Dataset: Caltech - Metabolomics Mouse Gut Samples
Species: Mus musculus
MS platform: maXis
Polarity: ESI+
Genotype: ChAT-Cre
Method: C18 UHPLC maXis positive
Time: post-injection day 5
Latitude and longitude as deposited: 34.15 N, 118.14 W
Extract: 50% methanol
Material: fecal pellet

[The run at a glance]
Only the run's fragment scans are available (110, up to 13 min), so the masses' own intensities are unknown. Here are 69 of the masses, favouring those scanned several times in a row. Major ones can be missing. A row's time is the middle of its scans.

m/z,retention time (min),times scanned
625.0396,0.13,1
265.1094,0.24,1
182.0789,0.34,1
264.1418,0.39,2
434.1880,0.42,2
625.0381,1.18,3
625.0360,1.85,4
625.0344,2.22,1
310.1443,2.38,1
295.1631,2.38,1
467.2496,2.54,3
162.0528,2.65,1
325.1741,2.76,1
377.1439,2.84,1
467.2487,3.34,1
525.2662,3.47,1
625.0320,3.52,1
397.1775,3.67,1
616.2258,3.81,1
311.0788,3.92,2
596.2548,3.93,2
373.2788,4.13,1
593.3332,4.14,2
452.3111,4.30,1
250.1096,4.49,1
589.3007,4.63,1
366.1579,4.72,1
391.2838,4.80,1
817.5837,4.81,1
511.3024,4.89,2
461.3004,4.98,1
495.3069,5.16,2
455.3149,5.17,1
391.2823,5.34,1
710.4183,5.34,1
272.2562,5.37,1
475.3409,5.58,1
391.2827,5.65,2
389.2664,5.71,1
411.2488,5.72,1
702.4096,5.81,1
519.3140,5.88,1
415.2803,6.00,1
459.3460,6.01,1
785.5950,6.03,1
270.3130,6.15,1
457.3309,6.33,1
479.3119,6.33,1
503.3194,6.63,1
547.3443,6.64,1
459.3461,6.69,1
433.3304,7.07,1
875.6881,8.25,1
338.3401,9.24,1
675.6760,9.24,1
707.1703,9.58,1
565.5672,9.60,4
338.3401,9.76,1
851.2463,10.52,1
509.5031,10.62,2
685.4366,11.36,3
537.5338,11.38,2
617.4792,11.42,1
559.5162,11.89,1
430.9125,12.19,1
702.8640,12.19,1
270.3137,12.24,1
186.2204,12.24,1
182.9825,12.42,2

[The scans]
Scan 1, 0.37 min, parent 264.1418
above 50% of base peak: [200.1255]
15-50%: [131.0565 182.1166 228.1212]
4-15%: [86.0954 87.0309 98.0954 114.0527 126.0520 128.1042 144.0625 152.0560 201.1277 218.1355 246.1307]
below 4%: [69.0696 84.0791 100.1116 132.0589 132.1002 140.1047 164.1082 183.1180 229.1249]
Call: C11H22NO6+; most likely C11H21NO6 as [M+H]+. No structure assigned. Confidence 0.99. Class: Carboxylic acids and derivatives.
Candidates for C11H21NO6 [M+H]+, with the chance of each:
CC(C)CC(NCC(=O)C(O)C(O)CO)C(=O)O, p=19%
CC(C)CC(NCC1(O)OCC(O)C1O)C(=O)O (in silico), p=16%
not listed, p=65%
Assigned peaks:
86.0954 C5H12N+
98.0954 C6H12N+
114.0527 C5H8NO2+
182.1166 C10H16NO2+
200.1255 C10H18NO3+ loss of CH2O2 + H2O
218.1355 C10H20NO4+ loss of CH2O2
228.1212 C11H18NO4+ loss of 2 H2O
246.1307 C11H20NO5+ loss of H2O

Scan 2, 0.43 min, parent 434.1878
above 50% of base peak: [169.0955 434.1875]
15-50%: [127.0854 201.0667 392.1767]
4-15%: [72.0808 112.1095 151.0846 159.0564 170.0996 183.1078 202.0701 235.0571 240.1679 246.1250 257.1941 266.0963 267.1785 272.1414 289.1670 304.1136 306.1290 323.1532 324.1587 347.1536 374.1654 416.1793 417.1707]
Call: C17H32N5O4S2+; most likely C17H31N5O4S2 as [M+H]+. No structure assigned. A better scan would help confirm this. Confidence 0.81.
Assigned peaks:
72.0808 C4H10N+
127.0854 C6H11N2O+
151.0846 C8H11N2O+
159.0564 C6H11N2OS+
169.0955 C8H13N2O2+
183.1078 C4H15N4O4+
240.1679 C12H22N3O2+
246.1250 C10H20N3O2S+
257.1941 C12H25N4O2+
266.0963 C9H20N3O2S2+
267.1785 C13H23N4O2+
289.1670 C12H25N4O2S+
323.1532 C12H27N4O2S2+
347.1536 C14H27N4O2S2+ loss of C3H5NO2
374.1654 C15H28N5O2S2+ loss of C2H4O2
392.1767 C15H30N5O3S2+ loss of C2H2O
434.1875 precursor

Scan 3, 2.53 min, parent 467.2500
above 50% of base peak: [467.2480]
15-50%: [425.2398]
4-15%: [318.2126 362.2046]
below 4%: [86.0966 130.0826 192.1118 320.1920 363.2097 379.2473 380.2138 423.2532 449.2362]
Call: C22H35N4O7+; most likely C22H34N4O7 as [M+H]+. No structure assigned. Confidence 0.80. Class: Carboxylic acids and derivatives. A better scan would help confirm this.
Candidates for C22H34N4O7 [M+H]+, with the chance of each:
CC(=O)NC(CCCCN=c1ccn(CCCCC(NC(C)=O)C(=O)O)c(C)c1O)C(=O)O, p=24%
not listed, p=76%
Assigned peaks:
86.0966 C5H12N+
192.1118 C10H14N3O+
318.2126 C18H28N3O2+
320.1920 C17H26N3O3+
362.2046 C19H28N3O4+
380.2138 C19H30N3O5+ loss of C3H5NO2
423.2532 C21H35N4O5+ loss of CO2
449.2362 C22H33N4O6+ loss of H2O
467.2480 precursor

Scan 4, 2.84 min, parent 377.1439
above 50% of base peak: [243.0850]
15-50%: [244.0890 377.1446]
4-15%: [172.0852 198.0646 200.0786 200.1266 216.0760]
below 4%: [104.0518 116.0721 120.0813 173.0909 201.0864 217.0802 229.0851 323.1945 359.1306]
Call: Tentative: Riboflavin (C17H20N4O6, [M+H]+), Cc1cc2nc3c(=O)[nH]c(=O)nc-3n(CC(O)C(O)C(O)CO)c2cc1C, or a close isomer. Belongs to Organoheterocyclic compounds > Pteridines and derivatives.
Assigned peaks:
172.0852 C10H10N3+
198.0646 C11H8N3O+
200.0786 C11H10N3O+
359.1306 C17H19N4O5+ loss of H2O
377.1446 precursor

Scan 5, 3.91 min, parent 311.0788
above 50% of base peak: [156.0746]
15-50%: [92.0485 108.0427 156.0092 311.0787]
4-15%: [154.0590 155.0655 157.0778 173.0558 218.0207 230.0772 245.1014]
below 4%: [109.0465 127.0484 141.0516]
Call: Likely Sulfadimethoxine, COc1cc(NS(=O)(=O)c2ccc(N)cc2)nc(OC)n1 (C12H14N4O4S, [M+H]+). Confidence 0.79. Class: Benzene and substituted derivatives.
Candidates for C12H14N4O4S [M+H]+, with the chance of each:
Sulfadimethoxine, COc1cc(NS(=O)(=O)c2ccc(N)cc2)nc(OC)n1, p=79%
sulphamoprine, COc1cc(OC)nc(NS(=O)(=O)c2ccc(N)cc2)n1, p=9%
Sulfadoxine, COc1ncnc(NS(=O)(=O)c2ccc(N)cc2)c1OC, p=5%
not listed, p=7%
Assigned peaks:
92.0485 C6H6N+
108.0427 C6H6NO+
154.0590 C6H8N3O2+
156.0092 C6H6NO2S+
156.0746 C6H10N3O2+
218.0207 C6H8N3O4S+ loss of C6H7N
245.1014 C12H13N4O2+ loss of H2O2S
311.0787 precursor

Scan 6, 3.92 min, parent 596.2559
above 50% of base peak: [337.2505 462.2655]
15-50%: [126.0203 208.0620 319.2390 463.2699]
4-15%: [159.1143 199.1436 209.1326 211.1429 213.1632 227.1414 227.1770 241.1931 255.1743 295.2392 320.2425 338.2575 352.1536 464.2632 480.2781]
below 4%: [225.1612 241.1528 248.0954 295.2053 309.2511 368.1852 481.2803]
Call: Tentatively 3-Sulfocholyltaurine, CC(CCC(=O)NCCS(=O)(=O)O)C1CCC2C3C(O)CC4CC(OS(=O)(=O)O)CCC4(C)C3CC(O)C12C or a related isomer (C26H45NO10S2, [M+H]+). Confidence 0.53. Class: Steroids and steroid derivatives.
Candidates for C26H45NO10S2 [M+H]+, with the chance of each:
3-Sulfocholyltaurine, CC(CCC(=O)NCCS(=O)(=O)O)C1CCC2C3C(O)CC4CC(OS(=O)(=O)O)CCC4(C)C3CC(O)C12C, p=40%
CC(CCC(=O)NCCS(=O)(=O)O)C1CCC2C3C(OS(=O)(=O)O)CC4CC(O)CCC4(C)C3CC(O)C12C, p=13%
CC(CCC(=O)NCCS(=O)(=O)O)C1CCC2C3C(OS(=O)(=O)O)C(O)C4CC(O)CCC4(C)C3CCC12C, p=6%
not listed, p=41%
Assigned peaks:
126.0203 C2H8NO3S+
159.1143 C12H15+
208.0620 C7H14NO4S+
209.1326 C13H21S+
213.1632 C13H25S+
227.1414 C16H19O+
227.1770 C17H23+
241.1931 C18H25+
255.1743 C15H27OS+
295.2392 C22H31+
319.2390 C24H31+
464.2632 C22H42NO7S+

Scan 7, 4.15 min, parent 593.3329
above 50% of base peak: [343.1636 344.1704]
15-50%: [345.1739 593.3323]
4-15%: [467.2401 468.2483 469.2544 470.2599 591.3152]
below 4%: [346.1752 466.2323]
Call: C33H45N4O6+; most likely C33H44N4O6 as [M+H]+. No structure assigned. Confidence 0.88. Class: Tetrapyrroles and derivatives.
Candidates for C33H44N4O6 [M+H]+, with the chance of each:
CCC1=C(C)C(=O)NC1CC1=NC(=Cc2[nH]c(CC3NC(=O)C(CC)C3C)c(C)c2CCC(=O)O)C(CCC(=O)O)=C1C (in silico), p=12%
CCC=C(C)C(Cc1[nH]c(C=C2N=C(CC3NC(=O)C(C)=C3CC)C(C)=C2CCC(=O)O)c(CCC(=O)O)c1C)NC=O, p=4%
not listed, p=84%
Assigned peaks:
344.1704 C22H22N3O+
468.2483 C31H34NO3+
469.2544 C28H37O6+
593.3323 precursor

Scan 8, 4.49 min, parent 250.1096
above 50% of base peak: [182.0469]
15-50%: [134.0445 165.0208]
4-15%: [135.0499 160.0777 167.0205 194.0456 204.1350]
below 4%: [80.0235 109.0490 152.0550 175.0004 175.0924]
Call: [M+H]+ of C11H15N5S; best candidate, uncertain: N-(3-methylbut-2-enyl)-2-methylsulfanyl-7H-purin-6-amine, CSc1nc(NCC=C(C)C)c2[nH]cnc2n1. Confidence 0.56.
Candidates for C11H15N5S [M+H]+, with the chance of each:
N-(3-methylbut-2-enyl)-2-methylsulfanyl-7H-purin-6-amine, CSc1nc(NCC=C(C)C)c2[nH]cnc2n1, p=56%
not listed, p=44%
Assigned peaks:
134.0445 C5H4N5+
165.0208 C6H5N4S+ loss of C5H11N
182.0469 C6H8N5S+ loss of C5H8

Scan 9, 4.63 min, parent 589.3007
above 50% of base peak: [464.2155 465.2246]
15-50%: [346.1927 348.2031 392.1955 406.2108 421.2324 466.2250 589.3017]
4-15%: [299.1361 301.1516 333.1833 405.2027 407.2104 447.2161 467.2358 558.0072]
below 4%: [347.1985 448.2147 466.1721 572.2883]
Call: C33H41N4O6+; most likely C33H40N4O6 as [M+H]+. No structure assigned. Confidence 0.86. Class: Tetrapyrroles and derivatives.
Candidates for C33H40N4O6 [M+H]+, with the chance of each:
CC=C1C(=CC2=NC(=Cc3[nH]c(CC4NC(=O)C(CC)=C4C)c(C)c3CCC(=O)O)C(CCC(=O)O)=C2C)NC(=O)C1C (in silico), p=13%
not listed, p=87%
Assigned peaks:
299.1361 C17H19N2O3+
301.1516 C17H21N2O3+
333.1833 C23H25O2+
346.1927 C15H28N3O6+
348.2031 C22H26N3O+
392.1955 C28H26NO+
405.2027 C26H29O4+
407.2104 C21H31N2O6+
447.2161 C22H31N4O6+
589.3017 precursor

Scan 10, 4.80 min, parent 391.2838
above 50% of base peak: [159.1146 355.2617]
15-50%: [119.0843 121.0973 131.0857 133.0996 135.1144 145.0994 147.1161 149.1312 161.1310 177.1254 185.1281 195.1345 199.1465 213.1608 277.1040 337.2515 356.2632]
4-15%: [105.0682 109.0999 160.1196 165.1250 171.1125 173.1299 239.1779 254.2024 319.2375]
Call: C24H39O4+; most likely C24H38O4 as [M+H]+. No structure assigned. Confidence 0.80. Class: Steroids and steroid derivatives.
Candidates, with the chance of each:
CC(CCC(=O)O)C1CCC2C3CC(=O)C4CC(O)CCC4(C)C3CCC12C as [M+H]+, p=16%
3beta,7beta-Dihydroxychol-5-en-24-oic Acid, CC(CCC(=O)O)C1CCC2C3C(O)C=C4CC(O)CCC4(C)C3CCC12C as [M+H]+, p=6%
Muricholic acid, CC(CCC(=O)O)C1CCC2C3C(O)C(O)C4CC(O)CCC4(C)C3CCC12C as [M+H-H2O]+, p=4%
12alpha-hydroxy-3-oxo-5beta-cholan-24-oate, CC(CCC(=O)O)C1CCC2C3CCC4CC(=O)CCC4(C)C3CC(O)C12C as [M+H]+, p=4%
not listed, p=70%
Assigned peaks:
105.0682 C8H9+
109.0999 C8H13+
119.0843 C9H11+
133.0996 C10H13+
135.1144 C10H15+
145.0994 C11H13+
147.1161 C11H15+
149.1312 C11H17+
159.1146 C12H15+
161.1310 C12H17+
165.1250 C11H17O+
173.1299 C13H17+
177.1254 C12H17O+
195.1345 C12H19O2+
199.1465 C15H19+
213.1608 C16H21+
319.2375 C24H31+
355.2617 C24H35O2+ loss of 2 H2O

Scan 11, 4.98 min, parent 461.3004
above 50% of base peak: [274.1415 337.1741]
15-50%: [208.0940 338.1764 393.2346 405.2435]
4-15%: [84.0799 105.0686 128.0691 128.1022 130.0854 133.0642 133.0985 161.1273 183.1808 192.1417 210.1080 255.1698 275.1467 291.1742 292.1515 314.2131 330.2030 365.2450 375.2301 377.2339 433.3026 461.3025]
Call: C26H41N2O5+; most likely C26H40N2O5 as [M+H]+. No structure assigned. A better scan would help confirm this. Confidence 0.82.
Assigned peaks:
84.0799 C5H10N+
105.0686 C8H9+
128.0691 C6H10NO2+
130.0854 C6H12NO2+
133.0642 C9H9O+
133.0985 C10H13+
161.1273 C7H17N2O2+
208.0940 C11H14NO3+
255.1698 C18H23O+
274.1415 C16H20NO3+
292.1515 C16H22NO4+
330.2030 C20H28NO3+
337.1741 C17H25N2O5+
365.2450 C25H33O2+
393.2346 C21H33N2O5+ loss of C5H8
405.2435 C23H35NO5+•
433.3026 C25H41N2O4+ loss of CO

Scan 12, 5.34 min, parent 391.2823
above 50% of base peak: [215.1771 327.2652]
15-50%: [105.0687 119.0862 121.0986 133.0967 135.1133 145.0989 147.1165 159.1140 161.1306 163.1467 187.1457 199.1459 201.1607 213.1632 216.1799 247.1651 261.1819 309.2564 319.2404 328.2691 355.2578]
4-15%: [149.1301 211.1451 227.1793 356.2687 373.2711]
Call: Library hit: 12-Ketolithocholic acid; C24H38O4; [M+H]+; CC(CCC(=O)O)C1CCC2C3CCC4CC(O)CCC4(C)C3CC(=O)C12C. Compound class: Lipids and lipid-like molecules / Steroids and steroid derivatives.
Assigned peaks:
105.0687 C8H9+
121.0986 C9H13+
145.0989 C11H13+
149.1301 C11H17+
159.1140 C12H15+
161.1306 C12H17+
163.1467 C12H19+
187.1457 C14H19+
199.1459 C15H19+
201.1607 C15H21+
211.1451 C16H19+
215.1771 C16H23+
247.1651 C16H23O2+
261.1819 C17H25O2+
309.2564 C23H33+
319.2404 C24H31+
327.2652 C23H35O+ loss of CH2O2 + H2O
355.2578 C24H35O2+ loss of 2 H2O
356.2687 C24H36O2+•
373.2711 C24H37O3+ loss of H2O

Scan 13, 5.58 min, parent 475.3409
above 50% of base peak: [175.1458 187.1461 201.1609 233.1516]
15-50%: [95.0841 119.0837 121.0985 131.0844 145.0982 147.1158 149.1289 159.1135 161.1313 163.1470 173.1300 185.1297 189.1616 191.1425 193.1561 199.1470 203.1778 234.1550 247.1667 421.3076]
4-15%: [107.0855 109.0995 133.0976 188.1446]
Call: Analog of ilexgeninA (CC1CCC2(C(=O)O)CCC3(C)C(=CCC4C5(C)CCC(O)C(C)(C(=O)O)C5CCC43C)C2C1(C)O); mass difference -27.9949, -CO. (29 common, 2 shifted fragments) So [M+H]+ of C29H46O5. Treat the relationship as a lead only.
Assigned peaks:
95.0841 C7H11+
107.0855 C8H11+
109.0995 C8H13+
119.0837 C9H11+
131.0844 C10H11+
147.1158 C11H15+
161.1313 C12H17+
163.1470 C12H19+
173.1300 C13H17+
175.1458 C13H19+
185.1297 C14H17+
187.1461 C14H19+
189.1616 C14H21+
193.1561 C13H21O+
199.1470 C15H19+
201.1609 C15H21+
247.1667 C16H23O2+
421.3076 C29H41O2+ loss of 3 H2O

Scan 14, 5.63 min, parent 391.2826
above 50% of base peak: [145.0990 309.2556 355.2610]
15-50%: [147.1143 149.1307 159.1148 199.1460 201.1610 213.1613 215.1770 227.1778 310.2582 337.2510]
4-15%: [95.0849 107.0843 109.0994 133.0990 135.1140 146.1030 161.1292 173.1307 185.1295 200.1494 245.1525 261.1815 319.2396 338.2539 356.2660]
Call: Putatively 12-Ketolithocholic acid (C24H38O4, [M+H]+): CC(CCC(=O)O)C1CCC2C3CCC4CC(O)CCC4(C)C3CC(=O)C12C Regioisomers cannot be ruled out by MS2. (Steroids and steroid derivatives).
Assigned peaks:
95.0849 C7H11+
107.0843 C8H11+
109.0994 C8H13+
133.0990 C10H13+
145.0990 C11H13+
147.1143 C11H15+
149.1307 C11H17+
159.1148 C12H15+
173.1307 C13H17+
185.1295 C14H17+
199.1460 C15H19+
201.1610 C15H21+
213.1613 C16H21+
215.1770 C16H23+
227.1778 C17H23+
245.1525 C16H21O2+
309.2556 C23H33+
319.2396 C24H31+
337.2510 C24H33O+ loss of 3 H2O
355.2610 C24H35O2+ loss of 2 H2O

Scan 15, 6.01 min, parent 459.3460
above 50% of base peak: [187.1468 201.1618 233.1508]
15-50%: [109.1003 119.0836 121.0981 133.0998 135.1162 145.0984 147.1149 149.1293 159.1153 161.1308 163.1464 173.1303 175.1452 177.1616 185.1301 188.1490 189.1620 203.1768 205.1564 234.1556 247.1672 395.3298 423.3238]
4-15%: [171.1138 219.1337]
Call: C29H47O4+; most likely C29H46O4 as [M+H]+. No structure assigned. Confidence 0.98. Class: Prenol lipids.
Assigned peaks:
109.1003 C8H13+
119.0836 C9H11+
133.0998 C10H13+
135.1162 C10H15+
145.0984 C11H13+
147.1149 C11H15+
159.1153 C12H15+
161.1308 C12H17+
163.1464 C12H19+
171.1138 C13H15+
173.1303 C13H17+
175.1452 C13H19+
177.1616 C13H21+
185.1301 C14H17+
187.1468 C14H19+
189.1620 C14H21+
201.1618 C15H21+
203.1768 C15H23+
205.1564 C14H21O+
233.1508 C15H21O2+
247.1672 C16H23O2+
423.3238 C29H43O2+ loss of 2 H2O

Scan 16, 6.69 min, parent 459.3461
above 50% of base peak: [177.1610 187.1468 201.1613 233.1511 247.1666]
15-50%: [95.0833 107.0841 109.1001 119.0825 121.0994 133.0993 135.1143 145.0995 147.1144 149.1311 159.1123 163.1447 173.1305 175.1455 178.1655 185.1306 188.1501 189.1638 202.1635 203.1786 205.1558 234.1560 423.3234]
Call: C29H47O4+; most likely C29H46O4 as [M+H]+. No structure assigned. Confidence 0.99. Class: Prenol lipids.
Assigned peaks:
95.0833 C7H11+
107.0841 C8H11+
109.1001 C8H13+
121.0994 C9H13+
133.0993 C10H13+
135.1143 C10H15+
145.0995 C11H13+
147.1144 C11H15+
149.1311 C11H17+
173.1305 C13H17+
175.1455 C13H19+
177.1610 C13H21+
185.1306 C14H17+
187.1468 C14H19+
201.1613 C15H21+
203.1786 C15H23+
205.1558 C14H21O+
233.1511 C15H21O2+
247.1666 C16H23O2+
423.3234 C29H43O2+ loss of 2 H2O

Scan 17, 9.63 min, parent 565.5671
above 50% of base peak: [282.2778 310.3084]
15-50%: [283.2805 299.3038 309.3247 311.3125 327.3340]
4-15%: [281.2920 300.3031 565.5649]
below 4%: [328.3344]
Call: Likely N-[2-(hexadecanoylamino)ethyl]octadecanamide, CCCCCCCCCCCCCCCCCC(=O)NCCNC(=O)CCCCCCCCCCCCCCC or a close isomer (C36H72N2O2, [M+H]+). Confidence 0.73. Class: Fatty Acyls.
Assigned peaks:
281.2920 C18H37N2+
282.2778 C18H36NO+
299.3038 C18H39N2O+
309.3247 C20H41N2+
310.3084 C20H40NO+
327.3340 C20H43N2O+
565.5649 precursor

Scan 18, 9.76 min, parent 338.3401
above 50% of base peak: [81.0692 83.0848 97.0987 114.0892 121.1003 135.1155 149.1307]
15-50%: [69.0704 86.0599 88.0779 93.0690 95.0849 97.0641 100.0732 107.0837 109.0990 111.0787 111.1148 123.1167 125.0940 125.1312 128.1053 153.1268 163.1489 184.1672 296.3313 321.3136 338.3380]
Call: C22H44NO+; most likely C22H43NO as [M+H]+. No structure assigned. Confidence 0.95. Class: Fatty Acyls.
Assigned peaks:
81.0692 C6H9+
83.0848 C6H11+
86.0599 C4H8NO+
93.0690 C7H9+
95.0849 C7H11+
97.0641 C6H9O+
107.0837 C8H11+
109.0990 C8H13+
111.0787 C7H11O+
111.1148 C8H15+
114.0892 C6H12NO+
121.1003 C9H13+
125.0940 C8H13O+
125.1312 C9H17+
128.1053 C7H14NO+
135.1155 C10H15+
149.1307 C11H17+
153.1268 C10H17O+
184.1672 C11H22NO+
321.3136 C22H41O+ loss of NH3
338.3380 precursor

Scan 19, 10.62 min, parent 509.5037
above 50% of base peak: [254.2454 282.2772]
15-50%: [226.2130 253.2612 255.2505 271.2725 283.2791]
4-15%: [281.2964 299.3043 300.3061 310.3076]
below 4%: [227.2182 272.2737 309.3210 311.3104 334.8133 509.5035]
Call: Tentatively N-[2-(tetradecanoylamino)ethyl]hexadecanamide, CCCCCCCCCCCCCCCC(=O)NCCNC(=O)CCCCCCCCCCCCC or a related isomer (C32H64N2O2, [M+H]+). Confidence 0.50. Class: Fatty Acyls.
Assigned peaks:
226.2130 C14H28NO+
253.2612 C16H33N2+
254.2454 C16H32NO+
271.2725 C16H35N2O+
282.2772 C18H36NO+
299.3043 C18H39N2O+
310.3076 C20H40NO+
509.5035 precursor

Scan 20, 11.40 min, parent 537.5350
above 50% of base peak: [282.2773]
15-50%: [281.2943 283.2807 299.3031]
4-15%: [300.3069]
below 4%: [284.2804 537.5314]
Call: Tentatively N-[2-(hexadecanoylamino)ethyl]hexadecanamide, CCCCCCCCCCCCCCCC(=O)NCCNC(=O)CCCCCCCCCCCCCCC or a related isomer (C34H68N2O2, [M+H]+). Confidence 0.68. Class: Fatty Acyls.
Assigned peaks:
282.2773 C18H36NO+
299.3031 C18H39N2O+
537.5314 precursor

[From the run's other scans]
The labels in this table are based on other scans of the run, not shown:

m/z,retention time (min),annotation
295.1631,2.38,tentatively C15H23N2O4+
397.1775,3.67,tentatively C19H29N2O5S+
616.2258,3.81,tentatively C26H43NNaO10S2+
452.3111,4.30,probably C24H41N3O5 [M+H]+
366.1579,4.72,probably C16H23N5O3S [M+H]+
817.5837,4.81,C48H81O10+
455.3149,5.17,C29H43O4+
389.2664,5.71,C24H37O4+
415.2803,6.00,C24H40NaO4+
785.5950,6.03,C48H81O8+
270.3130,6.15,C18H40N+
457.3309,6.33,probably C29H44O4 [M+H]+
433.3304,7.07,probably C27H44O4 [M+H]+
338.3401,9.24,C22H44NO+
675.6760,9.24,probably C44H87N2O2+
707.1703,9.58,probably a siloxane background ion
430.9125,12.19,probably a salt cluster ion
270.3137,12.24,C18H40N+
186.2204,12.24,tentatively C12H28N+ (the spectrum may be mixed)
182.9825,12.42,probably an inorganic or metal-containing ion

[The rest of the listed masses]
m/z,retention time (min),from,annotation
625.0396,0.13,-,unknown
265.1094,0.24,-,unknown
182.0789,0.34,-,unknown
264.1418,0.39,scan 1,probably C11H21NO6 [M+H]+
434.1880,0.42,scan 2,probably C17H31N5O4S2 [M+H]+
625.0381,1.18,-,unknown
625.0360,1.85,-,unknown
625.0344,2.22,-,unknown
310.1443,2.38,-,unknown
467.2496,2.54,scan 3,probably C22H34N4O7 [M+H]+
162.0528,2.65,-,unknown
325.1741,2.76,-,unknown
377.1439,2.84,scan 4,"tentatively Riboflavin or an isomer, C17H20N4O6 [M+H]+"
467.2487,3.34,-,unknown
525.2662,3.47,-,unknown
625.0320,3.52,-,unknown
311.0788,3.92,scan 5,"likely Sulfadimethoxine, C12H14N4O4S [M+H]+, often an added standard"
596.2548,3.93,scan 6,"tentatively 3-Sulfocholyltaurine or an isomer, C26H45NO10S2 [M+H]+"
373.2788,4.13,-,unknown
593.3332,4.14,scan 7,probably C33H44N4O6 [M+H]+
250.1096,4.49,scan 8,"tentatively N-(3-methylbut-2-enyl)-2-methylsulfanyl-7H-purin-6-amine, C11H15N5S [M+H]+"
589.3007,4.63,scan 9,probably C33H40N4O6 [M+H]+
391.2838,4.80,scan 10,probably C24H38O4 [M+H]+
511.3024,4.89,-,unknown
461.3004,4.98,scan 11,probably C26H40N2O5 [M+H]+
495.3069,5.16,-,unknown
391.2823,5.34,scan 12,"putatively 12-Ketolithocholic acid, C24H38O4 [M+H]+"
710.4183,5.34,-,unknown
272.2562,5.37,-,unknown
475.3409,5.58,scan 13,probably C29H46O5 [M+H]+
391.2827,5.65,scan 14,"putatively 12-Ketolithocholic acid, C24H38O4 [M+H]+"
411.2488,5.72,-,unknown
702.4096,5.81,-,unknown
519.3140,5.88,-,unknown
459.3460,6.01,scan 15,probably C29H46O4 [M+H]+
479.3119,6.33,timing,probably [M+Na]+ of the molecule that gives 457.3309 (C29H44O4)
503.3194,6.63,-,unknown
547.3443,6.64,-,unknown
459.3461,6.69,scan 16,probably C29H46O4 [M+H]+
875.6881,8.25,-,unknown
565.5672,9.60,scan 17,"likely N-[2-(hexadecanoylamino)ethyl]octadecanamide or an isomer, C36H72N2O2 [M+H]+, usually a lab contaminant"
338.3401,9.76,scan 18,probably C22H43NO [M+H]+
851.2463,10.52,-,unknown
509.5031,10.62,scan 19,"tentatively N-[2-(tetradecanoylamino)ethyl]hexadecanamide or an isomer, C32H64N2O2 [M+H]+, usually a lab contaminant"
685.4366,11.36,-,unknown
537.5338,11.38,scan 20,"tentatively N-[2-(hexadecanoylamino)ethyl]hexadecanamide or an isomer, C34H68N2O2 [M+H]+, usually a lab contaminant"
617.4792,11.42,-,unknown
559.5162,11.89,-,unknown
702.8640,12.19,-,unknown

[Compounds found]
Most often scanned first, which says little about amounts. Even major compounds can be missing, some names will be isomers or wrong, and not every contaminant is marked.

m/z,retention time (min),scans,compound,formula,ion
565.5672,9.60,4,"likely N-[2-(hexadecanoylamino)ethyl]octadecanamide or an isomer, usually a lab contaminant",C36H72N2O2,[M+H]+
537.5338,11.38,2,"tentatively N-[2-(hexadecanoylamino)ethyl]hexadecanamide or an isomer, usually a lab contaminant",C34H68N2O2,[M+H]+
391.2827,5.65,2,putatively 12-Ketolithocholic acid,C24H38O4,[M+H]+
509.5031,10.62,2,"tentatively N-[2-(tetradecanoylamino)ethyl]hexadecanamide or an isomer, usually a lab contaminant",C32H64N2O2,[M+H]+
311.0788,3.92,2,"likely Sulfadimethoxine, often an added standard",C12H14N4O4S,[M+H]+
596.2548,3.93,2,tentatively 3-Sulfocholyltaurine or an isomer,C26H45NO10S2,[M+H]+
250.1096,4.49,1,tentatively N-(3-methylbut-2-enyl)-2-methylsulfanyl-7H-purin-6-amine,C11H15N5S,[M+H]+
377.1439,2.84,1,tentatively Riboflavin or an isomer,C17H20N4O6,[M+H]+